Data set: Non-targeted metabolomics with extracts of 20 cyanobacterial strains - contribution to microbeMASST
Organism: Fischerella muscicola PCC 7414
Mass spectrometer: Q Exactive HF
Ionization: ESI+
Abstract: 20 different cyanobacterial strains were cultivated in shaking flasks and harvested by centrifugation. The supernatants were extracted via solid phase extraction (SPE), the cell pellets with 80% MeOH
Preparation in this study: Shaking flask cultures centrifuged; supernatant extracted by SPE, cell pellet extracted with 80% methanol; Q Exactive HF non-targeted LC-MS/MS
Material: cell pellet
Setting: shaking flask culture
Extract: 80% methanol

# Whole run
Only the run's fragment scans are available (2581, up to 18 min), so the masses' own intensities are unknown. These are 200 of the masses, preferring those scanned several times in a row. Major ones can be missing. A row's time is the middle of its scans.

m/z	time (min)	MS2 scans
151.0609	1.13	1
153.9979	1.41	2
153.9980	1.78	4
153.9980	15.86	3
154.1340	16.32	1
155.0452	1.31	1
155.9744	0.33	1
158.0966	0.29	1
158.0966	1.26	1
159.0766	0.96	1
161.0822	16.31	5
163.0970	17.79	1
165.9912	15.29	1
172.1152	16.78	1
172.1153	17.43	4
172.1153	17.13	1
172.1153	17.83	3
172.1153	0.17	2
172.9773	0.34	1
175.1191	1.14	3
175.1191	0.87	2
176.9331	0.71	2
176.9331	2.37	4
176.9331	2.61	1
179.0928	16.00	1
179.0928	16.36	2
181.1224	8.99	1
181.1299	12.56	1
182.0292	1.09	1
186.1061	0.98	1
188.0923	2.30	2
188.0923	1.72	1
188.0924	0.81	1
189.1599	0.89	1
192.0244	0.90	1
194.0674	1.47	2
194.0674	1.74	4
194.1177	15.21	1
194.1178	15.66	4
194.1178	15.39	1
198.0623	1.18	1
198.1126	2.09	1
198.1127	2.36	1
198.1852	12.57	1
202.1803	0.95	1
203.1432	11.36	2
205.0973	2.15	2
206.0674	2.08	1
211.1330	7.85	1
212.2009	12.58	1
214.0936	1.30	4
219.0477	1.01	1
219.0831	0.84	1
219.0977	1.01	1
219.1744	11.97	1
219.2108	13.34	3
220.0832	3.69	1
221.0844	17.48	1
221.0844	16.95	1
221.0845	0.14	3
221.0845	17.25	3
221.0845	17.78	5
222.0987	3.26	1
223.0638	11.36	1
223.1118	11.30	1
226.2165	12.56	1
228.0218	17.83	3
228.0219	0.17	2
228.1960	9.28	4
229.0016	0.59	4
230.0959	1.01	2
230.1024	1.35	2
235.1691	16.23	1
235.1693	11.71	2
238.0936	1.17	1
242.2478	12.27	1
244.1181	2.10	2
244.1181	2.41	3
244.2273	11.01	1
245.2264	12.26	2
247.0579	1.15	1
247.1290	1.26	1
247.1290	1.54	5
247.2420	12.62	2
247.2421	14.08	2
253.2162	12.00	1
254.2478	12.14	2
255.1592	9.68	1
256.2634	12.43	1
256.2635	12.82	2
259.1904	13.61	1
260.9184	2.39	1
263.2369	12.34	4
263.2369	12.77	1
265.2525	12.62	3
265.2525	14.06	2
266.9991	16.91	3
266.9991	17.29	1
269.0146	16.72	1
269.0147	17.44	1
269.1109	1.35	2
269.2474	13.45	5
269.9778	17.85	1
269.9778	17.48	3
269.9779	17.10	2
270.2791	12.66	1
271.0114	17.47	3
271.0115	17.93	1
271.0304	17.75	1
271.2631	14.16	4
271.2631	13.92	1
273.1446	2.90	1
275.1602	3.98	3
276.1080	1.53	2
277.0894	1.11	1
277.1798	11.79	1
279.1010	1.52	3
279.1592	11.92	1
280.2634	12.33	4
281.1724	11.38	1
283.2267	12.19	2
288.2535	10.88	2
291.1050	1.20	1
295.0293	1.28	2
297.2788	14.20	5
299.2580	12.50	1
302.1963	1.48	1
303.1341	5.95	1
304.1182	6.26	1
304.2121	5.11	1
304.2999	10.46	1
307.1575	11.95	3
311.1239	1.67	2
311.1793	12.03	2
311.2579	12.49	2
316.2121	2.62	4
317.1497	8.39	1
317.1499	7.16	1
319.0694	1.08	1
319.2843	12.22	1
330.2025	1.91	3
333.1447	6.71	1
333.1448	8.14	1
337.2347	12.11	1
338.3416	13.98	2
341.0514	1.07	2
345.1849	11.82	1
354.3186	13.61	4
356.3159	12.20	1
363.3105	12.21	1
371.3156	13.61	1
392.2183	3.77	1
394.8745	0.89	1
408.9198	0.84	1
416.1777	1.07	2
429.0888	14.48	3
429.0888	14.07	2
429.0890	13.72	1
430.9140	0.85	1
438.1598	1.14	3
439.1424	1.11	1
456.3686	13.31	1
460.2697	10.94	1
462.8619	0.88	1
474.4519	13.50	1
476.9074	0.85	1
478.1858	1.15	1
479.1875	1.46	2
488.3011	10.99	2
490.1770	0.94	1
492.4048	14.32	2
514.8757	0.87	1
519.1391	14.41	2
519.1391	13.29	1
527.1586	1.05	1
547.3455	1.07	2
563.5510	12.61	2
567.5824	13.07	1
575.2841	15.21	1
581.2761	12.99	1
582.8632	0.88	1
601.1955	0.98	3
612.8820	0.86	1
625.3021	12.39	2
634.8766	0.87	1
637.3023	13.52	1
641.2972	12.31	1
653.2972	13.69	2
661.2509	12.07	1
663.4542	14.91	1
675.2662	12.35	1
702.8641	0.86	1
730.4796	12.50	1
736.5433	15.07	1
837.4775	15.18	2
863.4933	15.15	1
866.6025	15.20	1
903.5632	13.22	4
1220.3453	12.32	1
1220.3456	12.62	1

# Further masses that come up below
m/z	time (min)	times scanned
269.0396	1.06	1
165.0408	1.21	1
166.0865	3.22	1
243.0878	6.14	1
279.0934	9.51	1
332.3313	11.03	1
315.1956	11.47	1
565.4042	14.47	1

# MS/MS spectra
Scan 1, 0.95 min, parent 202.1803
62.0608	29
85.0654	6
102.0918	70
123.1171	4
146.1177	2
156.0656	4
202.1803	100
Putatively 4-Hydroxy-1-(2-hydroxyethyl)-2,2,6,6-tetramethylpiperidine (C11H23NO2, [M+H]+): CC1(C)CC(O)CC(C)(C)N1CCO Regioisomers cannot be ruled out by MS2.
Peak formulas, by exact mass:
62.0608: C2H8NO+ (C9H16O lost)
85.0654: C5H9O+ (C6H15NO lost)
102.0918: C5H12NO+ (C6H12O lost)
123.1171: C9H15+
146.1177: C7H16NO2+ (C4H8 lost)
202.1803: C11H24NO2+ (precursor)

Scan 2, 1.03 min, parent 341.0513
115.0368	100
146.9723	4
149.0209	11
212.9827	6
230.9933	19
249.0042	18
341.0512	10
Likely O=S(=O)(O)CC1OC(OCC(O)CO)C(O)C(O)C1O or a close isomer (C9H18O10S, [M+Na]+). Estimated probability 0.71. Likely class: Glycerolipids.
Peak formulas, by exact mass:
115.0368: C3H8NaO3+
249.0042: C6H10NaO7S+ (C3H8O3 lost)
341.0512: C9H18NaO10S+ (precursor)

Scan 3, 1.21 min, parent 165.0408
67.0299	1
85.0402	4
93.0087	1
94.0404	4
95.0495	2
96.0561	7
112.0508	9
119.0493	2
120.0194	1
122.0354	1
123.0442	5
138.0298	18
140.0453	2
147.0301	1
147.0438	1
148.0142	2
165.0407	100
Lumazine, C6H4N4O2, [M+H]+, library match (level 2). SMILES Oc1nc(O)c2nccnc2n1 Stereochemistry is not determined.
Peak formulas, by exact mass:
67.0299: C3H3N2+ (C3H2N2O2 lost)
93.0087: C4HN2O+ (C2H4N2O lost)
94.0404: C4H4N3+ (C2HNO2 lost)
122.0354: C5H4N3O+ (HNCO lost)
138.0298: C5H4N3O2+ (HCN lost)
165.0407: C6H5N4O2+ (precursor)

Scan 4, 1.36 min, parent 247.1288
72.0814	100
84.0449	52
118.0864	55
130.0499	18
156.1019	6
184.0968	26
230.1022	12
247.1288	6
Likely gamma-glutamylvaline, CC(C)C(NC(=O)CCC(N)C(=O)O)C(=O)O (C10H18N2O5, [M+H]+). Estimated probability 0.71. Likely class: Carboxylic acids and derivatives.
Structure candidates for C10H18N2O5 [M+H]+, most likely first:
0.71 gamma-glutamylvaline, CC(C)C(NC(=O)CCC(N)C(=O)O)C(=O)O
0.04 2-amino-5-[[(1S)-1-carboxybutyl]amino]-5-oxopentanoic acid, CCCC(NC(=O)CCC(N)C(=O)O)C(=O)O
0.25 not listed
Peak formulas, by exact mass:
72.0814: C4H10N+ valine immonium
84.0449: C4H6NO+ (C6H13NO4 lost)
118.0864: C5H12NO2+ (piece *NC(C(=O)O)C(C)C)
130.0499: C5H8NO3+ (piece *C(=O)CCC(N)C(=O)O)
156.1019: C8H14NO2+ (C2H5NO3 lost)
184.0968: C9H14NO3+ (CH5NO2 lost)
230.1022: C10H16NO5+ (NH3 lost)
247.1288: C10H19N2O5+ (precursor)

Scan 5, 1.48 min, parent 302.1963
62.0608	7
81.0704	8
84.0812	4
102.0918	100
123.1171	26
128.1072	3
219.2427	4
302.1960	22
[M+H]+ of C15H27NO5; best candidate, uncertain: CC1(C)CC(OC(=O)CCC(=O)O)CC(C)(C)N1CCO. Estimated probability 0.65.
Structure candidates for C15H27NO5 [M+H]+, most likely first:
0.65 CC1(C)CC(OC(=O)CCC(=O)O)CC(C)(C)N1CCO
0.05 CC1(C)CC(O)CC(C)(C)N1CCOC(=O)CCC(=O)O
0.04 CCON1C(C)(C)CC(OC(=O)CCC(=O)O)CC1(C)C
0.03 CC(O)N1C(C)(C)CC(OC(=O)CCC(=O)O)CC1(C)C
0.23 not listed
Peak formulas, by exact mass:
62.0608: C2H8NO+
81.0704: C6H9+
84.0812: C5H10N+
102.0918: C5H12NO+
123.1171: C9H15+ (C6H13NO5 lost)
302.1960: C15H28NO5+ (precursor)

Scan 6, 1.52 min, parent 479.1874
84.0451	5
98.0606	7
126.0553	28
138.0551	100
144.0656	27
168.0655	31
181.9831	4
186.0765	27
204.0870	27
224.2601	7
Likely (NAG)(NAM)-None, CC(=O)NC1C(OC2C(CO)OC(O)C(NC(C)=O)C2OC(C)C(=O)O)OC(CO)C(O)C1O or a close isomer (C19H32N2O13, [M+H-H2O]+). Estimated probability 0.82. Likely class: Organooxygen compounds.
Structure candidates, most likely first:
0.48 (NAG)(NAM)-None, CC(=O)NC1C(OC2C(CO)OC(O)C(NC(C)=O)C2OC(C)C(=O)O)OC(CO)C(O)C1O as [M+H-H2O]+
0.07 (NAG)(anNAM)-None, CC(=O)NC1C(OC2C3COC(O3)C(NC(C)=O)C2OC(C)C(=O)O)OC(CO)C(O)C1O as [M+H]+
0.07 beta-MurNAc-(1->4)-GlcpNAc, CC(=O)NC1C(O)OC(CO)C(OC2OC(CO)C(O)C(OC(C)C(=O)O)C2NC(C)=O)C1O as [M+H-H2O]+
0.03 CC(=O)NC1C(OC(=O)C(C)OC2C(O)C(CO)OC(O)C2NC(C)=O)OC(CO)C(O)C1O as [M+H-H2O]+
0.35 not listed
Peak formulas, by exact mass:
84.0451: C4H6NO+
98.0606: C5H8NO+
126.0553: C6H8NO2+
138.0551: C7H8NO2+
144.0656: C6H10NO3+
168.0655: C8H10NO3+
186.0765: C8H12NO4+
204.0870: C8H14NO5+

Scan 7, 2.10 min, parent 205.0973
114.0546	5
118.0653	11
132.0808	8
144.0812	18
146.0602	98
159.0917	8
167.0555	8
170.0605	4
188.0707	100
Tryptophan, C11H12N2O2, [M+H]+, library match (level 2). SMILES NC(Cc1c[nH]c2ccccc12)C(=O)O Ambiguous: O=C(O)CNCc1c[nH]c2ccccc12 fits too. (Organoheterocyclic compounds / Indoles and derivatives).
Peak formulas, by exact mass:
118.0653: C8H8N+ (C3H5NO2 lost)
132.0808: C9H10N+ (C2H3NO2 lost)
144.0812: C10H10N+ (CH3NO2 lost)
146.0602: C9H8NO+ (C2H5NO lost)
159.0917: C10H11N2+ (CH2O2 lost)
170.0605: C11H8NO+ (H2O + NH3 lost)
188.0707: C11H10NO2+ (NH3 lost)

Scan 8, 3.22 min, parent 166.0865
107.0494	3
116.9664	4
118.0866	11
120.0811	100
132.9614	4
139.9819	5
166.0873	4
[M+H]+ of C9H11NO2; best candidate, uncertain: Phenylalanine, NC(Cc1ccccc1)C(=O)O. Estimated probability 0.68. Likely class: Carboxylic acids and derivatives.
Structure candidates for C9H11NO2 [M+H]+, most likely first:
0.68 Phenylalanine, NC(Cc1ccccc1)C(=O)O
0.32 not listed
Peak formulas, by exact mass:
120.0811: C8H10N+ (CH2O2 lost)
166.0873: C9H12NO2+ (precursor)

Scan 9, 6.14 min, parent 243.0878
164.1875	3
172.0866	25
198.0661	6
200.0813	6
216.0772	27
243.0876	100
[M+H]+ of C12H10N4O2: lumichrome, Cc1cc2nc3[nH]c(=O)[nH]c(=O)c3nc2cc1C. Estimated probability 0.95. Likely class: Pteridines and derivatives.
Structure candidates for C12H10N4O2 [M+H]+, most likely first:
0.95 lumichrome, Cc1cc2nc3[nH]c(=O)[nH]c(=O)c3nc2cc1C
0.05 not listed
Peak formulas, by exact mass:
172.0866: C10H10N3+ (C2HNO2 lost)
198.0661: C11H8N3O+ (CH3NO lost)
216.0772: C11H10N3O2+ (HCN lost)
243.0876: C12H11N4O2+ (precursor)

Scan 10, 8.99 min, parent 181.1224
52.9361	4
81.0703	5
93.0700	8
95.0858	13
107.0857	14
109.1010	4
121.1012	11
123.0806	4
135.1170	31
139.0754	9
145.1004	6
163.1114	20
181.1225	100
Likely Dihydroactinidiolide, CC1(C)CCCC2(C)OC(=O)C=C12 (C11H16O2, [M+H]+). Estimated probability 0.83. Likely class: Benzofurans.
Structure candidates for C11H16O2 [M+H]+, most likely first:
0.83 Dihydroactinidiolide, CC1(C)CCCC2(C)OC(=O)C=C12
0.17 not listed
Peak formulas, by exact mass:
81.0703: C6H9+ (C5H8O2 lost)
93.0700: C7H9+ (C4H8O2 lost)
95.0858: C7H11+ (C4H6O2 lost)
107.0857: C8H11+ (C3H6O2 lost)
109.1010: C8H13+ (C3H4O2 lost)
121.1012: C9H13+ (C2H4O2 lost)
123.0806: C8H11O+ (C3H6O lost)
135.1170: C10H15+ (CH2O2 lost)
139.0754: C8H11O2+ (C3H6 lost)
163.1114: C11H15O+ (H2O lost)
181.1225: C11H17O2+ (precursor)

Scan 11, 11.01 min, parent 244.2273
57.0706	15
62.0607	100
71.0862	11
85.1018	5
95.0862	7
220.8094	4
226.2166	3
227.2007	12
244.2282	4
Neutral formula C14H29NO2 ([M+H]+); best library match N-lauroylethanolamine, SMILES CCCCCCCCCCCC(=O)NCCO. Lipid shorthand: NAE 12:0. Chain isomers are possible.
Peak formulas, by exact mass:
57.0706: C4H9+ (C10H21NO2 lost)
62.0607: C2H8NO+ (C12H22O lost)
71.0862: C5H11+ (C9H19NO2 lost)
95.0862: C7H11+
226.2166: C14H28NO+ (H2O lost)
227.2007: C14H27O2+ (NH3 lost)
244.2282: C14H30NO2+ (precursor)

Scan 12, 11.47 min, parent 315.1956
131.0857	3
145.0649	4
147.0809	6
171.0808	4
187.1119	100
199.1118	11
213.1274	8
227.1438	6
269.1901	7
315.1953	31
[M+H]+, C20H26O3, CC(C)c1ccc2c(c1)C(=O)CC1C(C)(C(=O)O)CCCC21C, 1,4a-dimethyl-9-oxo-7-propan-2-yl-3,4,10,10a-tetrahydro-2H-phenanthrene-1-carboxylic acid [level 2].
Peak formulas, by exact mass:
131.0857: C10H11+ (C10H16O3 lost)
145.0649: C10H9O+ (C10H18O2 lost)
147.0809: C10H11O+ (C10H16O2 lost)
171.0808: C12H11O+ (C8H16O2 lost)
187.1119: C13H15O+ (C7H12O2 lost)
199.1118: C14H15O+ (C6H12O2 lost)
213.1274: C15H17O+ (C5H10O2 lost)
227.1438: C16H19O+ (C4H8O2 lost)
269.1901: C19H25O+ (CH2O2 lost)
315.1953: C20H27O3+ (precursor)

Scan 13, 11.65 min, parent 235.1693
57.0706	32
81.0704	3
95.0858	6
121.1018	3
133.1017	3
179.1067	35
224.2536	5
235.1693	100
Tentatively 3,5-Ditert-butyl-4-hydroxybenzaldehyde, CC(C)(C)c1cc(C=O)cc(C(C)(C)C)c1O or a related isomer (C15H22O2, [M+H]+). Estimated probability 0.57.
Structure candidates for C15H22O2 [M+H]+, most likely first:
0.43 3,5-Ditert-butyl-4-hydroxybenzaldehyde, CC(C)(C)c1cc(C=O)cc(C(C)(C)C)c1O
0.06 3,5-Di-tert-butylsalicylaldehyde, CC(C)(C)c1cc(C=O)c(O)c(C(C)(C)C)c1
0.51 not listed
Peak formulas, by exact mass:
57.0706: C4H9+ (C11H14O2 lost)
81.0704: C6H9+ (C9H14O2 lost)
95.0858: C7H11+ (C8H12O2 lost)
121.1018: C9H13+ (C6H10O2 lost)
133.1017: C10H13+ (C5H10O2 lost)
179.1067: C11H15O2+ (C4H8 lost)
235.1693: C15H23O2+ (precursor)

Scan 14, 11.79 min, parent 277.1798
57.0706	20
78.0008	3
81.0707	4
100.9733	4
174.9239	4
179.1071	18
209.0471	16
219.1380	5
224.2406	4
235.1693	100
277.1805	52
Tentatively (2,6-ditert-butyl-4-formylphenyl) acetate, CC(=O)Oc1c(C(C)(C)C)cc(C=O)cc1C(C)(C)C or a related isomer (C17H24O3, [M+H]+). Estimated probability 0.50.
Structure candidates for C17H24O3 [M+H]+, most likely first:
0.21 (2,6-ditert-butyl-4-formylphenyl) acetate, CC(=O)Oc1c(C(C)(C)C)cc(C=O)cc1C(C)(C)C
0.05 (2,4-ditert-butyl-6-formylphenyl) acetate, CC(=O)Oc1c(C=O)cc(C(C)(C)C)cc1C(C)(C)C
0.03 (3,6-ditert-butyl-2-formylphenyl) acetate, CC(=O)Oc1c(C(C)(C)C)ccc(C(C)(C)C)c1C=O
0.03 CC(=O)OC=C1C=C(C(C)(C)C)C(=O)C(C(C)(C)C)=C1
0.68 not listed
Peak formulas, by exact mass:
57.0706: C4H9+
179.1071: C11H15O2+ (C6H10O lost)
219.1380: C14H19O2+ (C3H6O lost)
235.1693: C15H23O2+ (C2H2O lost)
277.1805: C17H25O3+ (precursor)

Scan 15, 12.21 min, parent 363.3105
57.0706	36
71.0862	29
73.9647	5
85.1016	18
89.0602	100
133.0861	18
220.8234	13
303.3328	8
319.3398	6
Likely 3,6,9,12-Tetraoxatetracosan-1-ol, CCCCCCCCCCCCOCCOCCOCCOCCO or a close isomer (C20H42O5, [M+H]+). Estimated probability 0.89. Likely class: Organooxygen compounds.
Peak formulas, by exact mass:
57.0706: C4H9+
71.0862: C5H11+
85.1016: C6H13+

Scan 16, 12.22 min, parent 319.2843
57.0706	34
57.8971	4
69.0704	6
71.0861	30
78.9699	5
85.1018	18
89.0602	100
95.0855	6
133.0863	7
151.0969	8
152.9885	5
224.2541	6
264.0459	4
C18H38O4, seen as [M+H]+. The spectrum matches Triethylene Glycol Monododecyl Ether, CCCCCCCCCCCCOCCOCCOCCO (MSI level 2). Chain isomers are possible.
Peak formulas, by exact mass:
57.0706: C4H9+
69.0704: C5H9+
71.0861: C5H11+
85.1018: C6H13+
151.0969: C6H15O4+ (C12H24 lost)

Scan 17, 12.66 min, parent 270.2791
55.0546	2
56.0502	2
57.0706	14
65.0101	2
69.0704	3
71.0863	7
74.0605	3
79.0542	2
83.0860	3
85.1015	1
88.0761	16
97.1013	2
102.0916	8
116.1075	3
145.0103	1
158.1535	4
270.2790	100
Tentatively Heptadecanamide, CCCCCCCCCCCCCCCCC(N)=O or a related isomer (C17H35NO, [M+H]+). Estimated probability 0.58. Likely class: Fatty Acyls.
Peak formulas, by exact mass:
55.0546: C4H7+
56.0502: C3H6N+
57.0706: C4H9+
69.0704: C5H9+
71.0863: C5H11+ (C12H25NO lost)
74.0605: C3H8NO+ (C14H28 lost)
79.0542: C6H7+
83.0860: C6H11+ (C11H25NO lost)
85.1015: C6H13+ (C11H23NO lost)
88.0761: C4H10NO+ (C13H26 lost)
97.1013: C7H13+ (C10H23NO lost)
102.0916: C5H12NO+ (C12H24 lost)
116.1075: C6H14NO+ (C11H22 lost)
158.1535: C9H20NO+ (C8H16 lost)
270.2790: C17H36NO+ (precursor)

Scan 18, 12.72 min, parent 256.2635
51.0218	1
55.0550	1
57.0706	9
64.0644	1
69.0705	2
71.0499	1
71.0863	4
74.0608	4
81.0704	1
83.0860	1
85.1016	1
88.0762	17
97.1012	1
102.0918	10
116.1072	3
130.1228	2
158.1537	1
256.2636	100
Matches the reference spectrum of Palmitamide. Formula C16H33NO, ion [M+H]+, structure CCCCCCCCCCCCCCCC(N)=O. In shorthand, FA 16:0 amide. Branching and double-bond position are not determined by this spectrum.
Peak formulas, by exact mass:
55.0550: C4H7+
57.0706: C4H9+ (C12H25NO lost)
69.0705: C5H9+ (C11H25NO lost)
71.0499: C4H7O+ (C12H27N lost)
71.0863: C5H11+ (C11H23NO lost)
74.0608: C3H8NO+ (C13H26 lost)
81.0704: C6H9+
83.0860: C6H11+ (C10H23NO lost)
85.1016: C6H13+ (C10H21NO lost)
88.0762: C4H10NO+ (C12H24 lost)
97.1012: C7H13+ (C9H21NO lost)
102.0918: C5H12NO+ (C11H22 lost)
116.1072: C6H14NO+ (C10H20 lost)
130.1228: C7H16NO+ (C9H18 lost)
256.2636: C16H34NO+ (precursor)

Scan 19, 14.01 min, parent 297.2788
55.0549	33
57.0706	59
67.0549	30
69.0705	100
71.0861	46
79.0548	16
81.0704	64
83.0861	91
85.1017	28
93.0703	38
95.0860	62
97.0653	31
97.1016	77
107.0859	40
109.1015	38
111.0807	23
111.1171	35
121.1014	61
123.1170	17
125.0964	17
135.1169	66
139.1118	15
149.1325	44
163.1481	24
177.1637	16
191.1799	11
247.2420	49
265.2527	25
A weak lead: FA 18:1 methyl ester, C19H36O2, [M+H]+. Estimated probability 0.65.
Peak formulas, by exact mass:
55.0549: C4H7+
57.0706: C4H9+
67.0549: C5H7+
69.0705: C5H9+
71.0861: C5H11+
79.0548: C6H7+
81.0704: C6H9+
83.0861: C6H11+
85.1017: C6H13+
93.0703: C7H9+
95.0860: C7H11+
97.0653: C6H9O+
97.1016: C7H13+
107.0859: C8H11+
109.1015: C8H13+ (C11H24O2 lost)
111.0807: C7H11O+ (C12H26O lost)
111.1171: C8H15+ (C11H22O2 lost)
121.1014: C9H13+
123.1170: C9H15+ (C10H22O2 lost)
125.0964: C8H13O+ (C11H24O lost)
135.1169: C10H15+
139.1118: C9H15O+ (C10H22O lost)
149.1325: C11H17+
163.1481: C12H19+
247.2420: C18H31+
265.2527: C18H33O+ (CH4O lost)

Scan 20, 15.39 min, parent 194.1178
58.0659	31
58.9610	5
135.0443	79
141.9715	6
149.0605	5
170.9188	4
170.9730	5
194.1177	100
[M]+ of C11H16NO2; best candidate, uncertain: (4-carboxyphenyl)methyl-trimethylazanium, C[N+](C)(C)Cc1ccc(C(=O)O)cc1. Estimated probability 0.56.
Structure candidates for C11H16NO2 [M]+, most likely first:
0.56 (4-carboxyphenyl)methyl-trimethylazanium, C[N+](C)(C)Cc1ccc(C(=O)O)cc1
0.06 (3-carboxyphenyl)methyl-trimethylazanium, C[N+](C)(C)Cc1cccc(C(=O)O)c1
0.38 not listed
Peak formulas, by exact mass:
58.0659: C3H8N+ (C8H8O2 lost)
135.0443: C8H7O2+ (C3H9N lost)
149.0605: C9H9O2+ (C2H7N lost)
194.1177: C11H16NO2+ (precursor)

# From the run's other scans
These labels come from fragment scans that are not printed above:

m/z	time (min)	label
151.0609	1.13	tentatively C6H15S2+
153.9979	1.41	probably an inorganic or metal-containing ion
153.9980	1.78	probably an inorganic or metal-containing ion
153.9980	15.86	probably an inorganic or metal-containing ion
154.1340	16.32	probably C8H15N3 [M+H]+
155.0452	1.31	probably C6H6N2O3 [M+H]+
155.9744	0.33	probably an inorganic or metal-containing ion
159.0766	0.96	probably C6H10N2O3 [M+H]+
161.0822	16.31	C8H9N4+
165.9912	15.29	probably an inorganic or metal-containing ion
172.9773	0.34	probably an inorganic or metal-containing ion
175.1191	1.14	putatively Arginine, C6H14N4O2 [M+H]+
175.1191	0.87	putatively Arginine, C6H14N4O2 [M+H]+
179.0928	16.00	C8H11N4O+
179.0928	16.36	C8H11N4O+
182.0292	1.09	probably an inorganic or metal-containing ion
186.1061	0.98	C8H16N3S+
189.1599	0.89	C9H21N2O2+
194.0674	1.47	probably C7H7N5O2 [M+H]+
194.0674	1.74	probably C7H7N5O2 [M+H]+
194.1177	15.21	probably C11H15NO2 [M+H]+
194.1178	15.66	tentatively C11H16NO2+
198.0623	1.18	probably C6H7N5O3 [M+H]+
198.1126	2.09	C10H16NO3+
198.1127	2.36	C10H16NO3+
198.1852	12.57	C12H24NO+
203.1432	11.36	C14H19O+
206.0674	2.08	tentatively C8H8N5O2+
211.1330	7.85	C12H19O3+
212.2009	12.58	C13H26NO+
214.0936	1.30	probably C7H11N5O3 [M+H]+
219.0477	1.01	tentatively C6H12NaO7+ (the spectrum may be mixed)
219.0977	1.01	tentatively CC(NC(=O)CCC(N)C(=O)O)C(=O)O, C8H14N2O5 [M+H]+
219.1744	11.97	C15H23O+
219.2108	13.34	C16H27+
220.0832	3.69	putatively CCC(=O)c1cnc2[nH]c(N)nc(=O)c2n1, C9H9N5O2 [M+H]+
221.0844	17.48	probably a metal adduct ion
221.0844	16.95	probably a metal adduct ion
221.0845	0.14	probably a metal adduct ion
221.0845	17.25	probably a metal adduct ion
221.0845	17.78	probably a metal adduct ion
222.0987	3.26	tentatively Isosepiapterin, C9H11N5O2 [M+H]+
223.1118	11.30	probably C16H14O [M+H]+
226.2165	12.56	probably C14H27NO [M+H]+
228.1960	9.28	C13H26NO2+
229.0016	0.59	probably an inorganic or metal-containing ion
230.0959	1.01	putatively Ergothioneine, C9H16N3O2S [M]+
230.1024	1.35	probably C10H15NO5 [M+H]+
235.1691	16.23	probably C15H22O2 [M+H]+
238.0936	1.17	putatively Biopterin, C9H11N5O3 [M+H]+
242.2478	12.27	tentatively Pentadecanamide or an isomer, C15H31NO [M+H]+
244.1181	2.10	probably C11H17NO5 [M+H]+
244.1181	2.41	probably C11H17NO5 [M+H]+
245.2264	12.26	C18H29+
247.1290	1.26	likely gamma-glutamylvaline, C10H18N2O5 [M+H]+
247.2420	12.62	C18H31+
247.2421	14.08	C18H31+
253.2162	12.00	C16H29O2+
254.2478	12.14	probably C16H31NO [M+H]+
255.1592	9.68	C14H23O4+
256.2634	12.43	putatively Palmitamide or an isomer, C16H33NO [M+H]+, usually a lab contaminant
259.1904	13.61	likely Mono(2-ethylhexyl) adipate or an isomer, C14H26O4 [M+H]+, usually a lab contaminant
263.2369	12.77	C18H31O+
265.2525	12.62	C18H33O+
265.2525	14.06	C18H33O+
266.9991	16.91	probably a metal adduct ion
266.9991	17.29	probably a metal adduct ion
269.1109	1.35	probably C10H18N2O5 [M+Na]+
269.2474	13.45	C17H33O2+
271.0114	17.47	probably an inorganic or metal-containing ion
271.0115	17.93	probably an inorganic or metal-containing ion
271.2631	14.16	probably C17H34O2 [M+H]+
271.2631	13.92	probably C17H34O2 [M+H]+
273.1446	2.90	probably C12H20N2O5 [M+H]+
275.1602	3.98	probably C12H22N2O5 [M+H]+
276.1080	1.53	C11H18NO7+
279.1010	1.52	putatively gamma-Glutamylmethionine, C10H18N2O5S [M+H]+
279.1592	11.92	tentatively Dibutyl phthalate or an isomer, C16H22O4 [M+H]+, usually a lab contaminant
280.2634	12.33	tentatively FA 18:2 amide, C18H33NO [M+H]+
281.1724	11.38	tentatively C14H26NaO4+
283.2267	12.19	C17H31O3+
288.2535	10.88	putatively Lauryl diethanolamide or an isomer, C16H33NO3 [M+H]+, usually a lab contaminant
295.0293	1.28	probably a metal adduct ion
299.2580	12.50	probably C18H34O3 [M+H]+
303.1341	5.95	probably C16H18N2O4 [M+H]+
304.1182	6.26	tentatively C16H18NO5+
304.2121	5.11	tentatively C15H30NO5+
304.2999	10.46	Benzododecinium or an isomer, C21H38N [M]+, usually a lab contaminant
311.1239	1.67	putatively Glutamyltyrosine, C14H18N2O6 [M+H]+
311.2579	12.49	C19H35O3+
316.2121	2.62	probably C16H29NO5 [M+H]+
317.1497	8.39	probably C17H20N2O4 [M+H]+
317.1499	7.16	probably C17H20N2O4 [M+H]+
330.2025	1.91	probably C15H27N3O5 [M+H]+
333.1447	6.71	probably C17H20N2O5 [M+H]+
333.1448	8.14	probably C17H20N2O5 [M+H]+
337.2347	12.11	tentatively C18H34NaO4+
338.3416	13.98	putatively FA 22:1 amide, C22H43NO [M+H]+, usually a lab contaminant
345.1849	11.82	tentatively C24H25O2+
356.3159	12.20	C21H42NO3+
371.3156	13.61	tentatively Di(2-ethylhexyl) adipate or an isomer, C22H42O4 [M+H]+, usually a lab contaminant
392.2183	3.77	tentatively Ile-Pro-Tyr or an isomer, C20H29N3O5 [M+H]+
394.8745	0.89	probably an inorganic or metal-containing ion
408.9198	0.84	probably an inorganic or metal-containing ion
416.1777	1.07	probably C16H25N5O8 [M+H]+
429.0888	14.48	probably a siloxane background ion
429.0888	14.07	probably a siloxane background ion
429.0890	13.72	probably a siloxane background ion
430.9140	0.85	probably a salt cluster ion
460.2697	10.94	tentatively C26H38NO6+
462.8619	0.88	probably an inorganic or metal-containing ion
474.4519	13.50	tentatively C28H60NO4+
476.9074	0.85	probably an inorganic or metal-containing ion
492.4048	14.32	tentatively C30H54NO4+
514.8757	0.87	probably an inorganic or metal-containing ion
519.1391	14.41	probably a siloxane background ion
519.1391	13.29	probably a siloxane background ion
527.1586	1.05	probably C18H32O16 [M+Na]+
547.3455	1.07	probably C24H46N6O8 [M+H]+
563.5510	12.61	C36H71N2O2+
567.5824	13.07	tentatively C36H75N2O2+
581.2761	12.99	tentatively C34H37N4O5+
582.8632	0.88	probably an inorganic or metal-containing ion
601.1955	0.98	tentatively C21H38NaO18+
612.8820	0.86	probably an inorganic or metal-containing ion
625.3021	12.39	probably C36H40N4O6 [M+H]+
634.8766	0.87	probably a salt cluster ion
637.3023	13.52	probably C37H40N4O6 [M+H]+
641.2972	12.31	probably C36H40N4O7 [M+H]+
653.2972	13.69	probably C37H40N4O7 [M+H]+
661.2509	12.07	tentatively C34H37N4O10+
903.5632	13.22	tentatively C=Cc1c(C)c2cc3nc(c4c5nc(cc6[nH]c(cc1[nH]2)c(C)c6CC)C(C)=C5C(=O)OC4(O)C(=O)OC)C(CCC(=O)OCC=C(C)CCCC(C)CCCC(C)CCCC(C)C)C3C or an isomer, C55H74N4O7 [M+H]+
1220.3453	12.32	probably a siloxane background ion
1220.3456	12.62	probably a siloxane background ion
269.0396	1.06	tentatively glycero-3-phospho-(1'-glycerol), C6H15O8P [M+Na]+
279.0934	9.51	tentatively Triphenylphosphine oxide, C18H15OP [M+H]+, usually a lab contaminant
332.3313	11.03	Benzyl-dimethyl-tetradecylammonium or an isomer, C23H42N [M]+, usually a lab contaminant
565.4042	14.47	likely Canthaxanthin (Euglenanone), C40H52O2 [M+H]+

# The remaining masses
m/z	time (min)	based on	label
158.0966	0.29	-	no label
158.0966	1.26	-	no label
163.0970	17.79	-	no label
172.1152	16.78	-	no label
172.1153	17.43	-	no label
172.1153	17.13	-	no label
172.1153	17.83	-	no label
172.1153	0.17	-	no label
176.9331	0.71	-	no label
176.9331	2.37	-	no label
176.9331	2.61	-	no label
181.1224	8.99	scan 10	likely Dihydroactinidiolide, C11H16O2 [M+H]+
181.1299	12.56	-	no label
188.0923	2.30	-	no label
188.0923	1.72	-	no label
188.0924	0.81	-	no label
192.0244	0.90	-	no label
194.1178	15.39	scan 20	tentatively (4-carboxyphenyl)methyl-trimethylazanium, C11H16NO2 [M]+, usually a lab contaminant
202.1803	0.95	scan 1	putatively 4-Hydroxy-1-(2-hydroxyethyl)-2,2,6,6-tetramethylpiperidine, C11H23NO2 [M+H]+, usually a lab contaminant
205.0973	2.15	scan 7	putatively Tryptophan or an isomer, C11H12N2O2 [M+H]+
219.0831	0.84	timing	probably [M+2Na-H]+ of the molecule that gives 175.1191 (putatively Arginine)
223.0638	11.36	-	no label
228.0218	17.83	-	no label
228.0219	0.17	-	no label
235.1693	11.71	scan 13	tentatively 3,5-Ditert-butyl-4-hydroxybenzaldehyde or an isomer, C15H22O2 [M+H]+, usually a lab contaminant
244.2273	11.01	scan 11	putatively N-lauroylethanolamine or an isomer, C14H29NO2 [M+H]+
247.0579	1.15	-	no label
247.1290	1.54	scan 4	likely gamma-glutamylvaline, C10H18N2O5 [M+H]+
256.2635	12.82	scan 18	putatively Palmitamide or an isomer, C16H33NO [M+H]+, usually a lab contaminant
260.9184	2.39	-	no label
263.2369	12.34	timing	probably [M+H-NH3]+ of the molecule that gives 280.2634 (tentatively FA 18:2 amide)
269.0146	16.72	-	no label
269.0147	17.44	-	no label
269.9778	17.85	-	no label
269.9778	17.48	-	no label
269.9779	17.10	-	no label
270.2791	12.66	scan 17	tentatively Heptadecanamide or an isomer, C17H35NO [M+H]+, usually a lab contaminant
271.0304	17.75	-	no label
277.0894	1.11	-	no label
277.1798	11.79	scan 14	tentatively (2,6-ditert-butyl-4-formylphenyl) acetate or an isomer, C17H24O3 [M+H]+, usually a lab contaminant
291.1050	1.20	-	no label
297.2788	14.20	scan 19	tentatively FA 18:1 methyl ester, C19H36O2 [M+H]+
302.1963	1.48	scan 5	tentatively CC1(C)CC(OC(=O)CCC(=O)O)CC(C)(C)N1CCO, C15H27NO5 [M+H]+, usually a lab contaminant
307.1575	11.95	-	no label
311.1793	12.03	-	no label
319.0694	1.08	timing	probably [M+H]+ of the molecule that gives 341.0514 (likely O=S(=O)(O)CC1OC(OCC(O)CO)C(O)C(O)C1O or an isomer)
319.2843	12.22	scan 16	putatively Triethylene Glycol Monododecyl Ether or an isomer, C18H38O4 [M+H]+, usually a lab contaminant
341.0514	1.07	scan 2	likely O=S(=O)(O)CC1OC(OCC(O)CO)C(O)C(O)C1O or an isomer, C9H18O10S [M+Na]+
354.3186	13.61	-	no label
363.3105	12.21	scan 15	likely 3,6,9,12-Tetraoxatetracosan-1-ol or an isomer, C20H42O5 [M+H]+, usually a lab contaminant
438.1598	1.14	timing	probably [M+Na]+ of the molecule that gives 416.1777 (C16H25N5O8)
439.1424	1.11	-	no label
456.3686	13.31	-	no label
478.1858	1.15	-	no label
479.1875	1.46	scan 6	likely (NAG)(NAM)-None or an isomer, C19H32N2O13 [M+H-H2O]+
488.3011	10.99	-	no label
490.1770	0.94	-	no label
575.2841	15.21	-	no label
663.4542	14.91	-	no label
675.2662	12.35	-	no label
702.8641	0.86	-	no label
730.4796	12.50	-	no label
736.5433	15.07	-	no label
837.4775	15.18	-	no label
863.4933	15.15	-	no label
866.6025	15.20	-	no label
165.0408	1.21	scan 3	putatively Lumazine, C6H4N4O2 [M+H]+
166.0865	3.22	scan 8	tentatively Phenylalanine, C9H11NO2 [M+H]+
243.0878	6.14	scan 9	lumichrome, C12H10N4O2 [M+H]+
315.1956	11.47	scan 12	putatively 1,4a-dimethyl-9-oxo-7-propan-2-yl-3,4,10,10a-tetrahydro-2H-phenanthrene-1-carboxylic acid, C20H26O3 [M+H]+

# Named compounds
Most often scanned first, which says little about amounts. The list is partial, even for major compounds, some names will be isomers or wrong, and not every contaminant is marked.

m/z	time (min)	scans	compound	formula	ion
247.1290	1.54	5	likely gamma-glutamylvaline	C10H18N2O5	[M+H]+
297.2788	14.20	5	tentatively FA 18:1 methyl ester	C19H36O2	[M+H]+
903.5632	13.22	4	tentatively C=Cc1c(C)c2cc3nc(c4c5nc(cc6[nH]c(cc1[nH]2)c(C)c6CC)C(C)=C5C(=O)OC4(O)C(=O)OC)C(CCC(=O)OCC=C(C)CCCC(C)CCCC(C)CCCC(C)C)C3C or an isomer	C55H74N4O7	[M+H]+
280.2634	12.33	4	tentatively FA 18:2 amide	C18H33NO	[M+H]+
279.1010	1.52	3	putatively gamma-Glutamylmethionine	C10H18N2O5S	[M+H]+
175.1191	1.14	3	putatively Arginine	C6H14N4O2	[M+H]+
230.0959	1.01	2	putatively Ergothioneine	C9H16N3O2S	[M]+
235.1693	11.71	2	tentatively 3,5-Ditert-butyl-4-hydroxybenzaldehyde or an isomer, usually a lab contaminant	C15H22O2	[M+H]+
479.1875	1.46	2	likely (NAG)(NAM)-None or an isomer	C19H32N2O13	[M+H-H2O]+
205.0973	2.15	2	putatively Tryptophan or an isomer	C11H12N2O2	[M+H]+
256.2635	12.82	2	putatively Palmitamide or an isomer, usually a lab contaminant	C16H33NO	[M+H]+
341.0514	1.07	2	likely O=S(=O)(O)CC1OC(OCC(O)CO)C(O)C(O)C1O or an isomer	C9H18O10S	[M+Na]+
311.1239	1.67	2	putatively Glutamyltyrosine	C14H18N2O6	[M+H]+
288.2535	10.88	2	putatively Lauryl diethanolamide or an isomer, usually a lab contaminant	C16H33NO3	[M+H]+
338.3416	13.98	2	putatively FA 22:1 amide, usually a lab contaminant	C22H43NO	[M+H]+
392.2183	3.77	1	tentatively Ile-Pro-Tyr or an isomer	C20H29N3O5	[M+H]+
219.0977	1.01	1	tentatively CC(NC(=O)CCC(N)C(=O)O)C(=O)O	C8H14N2O5	[M+H]+
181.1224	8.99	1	likely Dihydroactinidiolide	C11H16O2	[M+H]+
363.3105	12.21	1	likely 3,6,9,12-Tetraoxatetracosan-1-ol or an isomer, usually a lab contaminant	C20H42O5	[M+H]+
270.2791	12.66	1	tentatively Heptadecanamide or an isomer, usually a lab contaminant	C17H35NO	[M+H]+
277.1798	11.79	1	tentatively (2,6-ditert-butyl-4-formylphenyl) acetate or an isomer, usually a lab contaminant	C17H24O3	[M+H]+
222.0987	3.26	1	tentatively Isosepiapterin	C9H11N5O2	[M+H]+
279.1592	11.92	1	tentatively Dibutyl phthalate or an isomer, usually a lab contaminant	C16H22O4	[M+H]+
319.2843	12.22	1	putatively Triethylene Glycol Monododecyl Ether or an isomer, usually a lab contaminant	C18H38O4	[M+H]+
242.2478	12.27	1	tentatively Pentadecanamide or an isomer	C15H31NO	[M+H]+
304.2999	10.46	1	Benzododecinium or an isomer, usually a lab contaminant	C21H38N	[M]+
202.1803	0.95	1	putatively 4-Hydroxy-1-(2-hydroxyethyl)-2,2,6,6-tetramethylpiperidine, usually a lab contaminant	C11H23NO2	[M+H]+
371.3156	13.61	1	tentatively Di(2-ethylhexyl) adipate or an isomer, usually a lab contaminant	C22H42O4	[M+H]+
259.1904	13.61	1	likely Mono(2-ethylhexyl) adipate or an isomer, usually a lab contaminant	C14H26O4	[M+H]+
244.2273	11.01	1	putatively N-lauroylethanolamine or an isomer	C14H29NO2	[M+H]+
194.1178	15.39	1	tentatively (4-carboxyphenyl)methyl-trimethylazanium, usually a lab contaminant	C11H16NO2	[M]+
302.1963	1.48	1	tentatively CC1(C)CC(OC(=O)CCC(=O)O)CC(C)(C)N1CCO, usually a lab contaminant	C15H27NO5	[M+H]+
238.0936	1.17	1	putatively Biopterin	C9H11N5O3	[M+H]+
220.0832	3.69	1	putatively CCC(=O)c1cnc2[nH]c(N)nc(=O)c2n1	C9H9N5O2	[M+H]+
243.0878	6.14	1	lumichrome	C12H10N4O2	[M+H]+
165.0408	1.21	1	putatively Lumazine	C6H4N4O2	[M+H]+
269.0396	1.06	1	tentatively glycero-3-phospho-(1'-glycerol)	C6H15O8P	[M+Na]+
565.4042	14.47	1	likely Canthaxanthin (Euglenanone)	C40H52O2	[M+H]+
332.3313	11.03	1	Benzyl-dimethyl-tetradecylammonium or an isomer, usually a lab contaminant	C23H42N	[M]+
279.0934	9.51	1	tentatively Triphenylphosphine oxide, usually a lab contaminant	C18H15OP	[M+H]+
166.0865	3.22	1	tentatively Phenylalanine	C9H11NO2	[M+H]+
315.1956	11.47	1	putatively 1,4a-dimethyl-9-oxo-7-propan-2-yl-3,4,10,10a-tetrahydro-2H-phenanthrene-1-carboxylic acid	C20H26O3	[M+H]+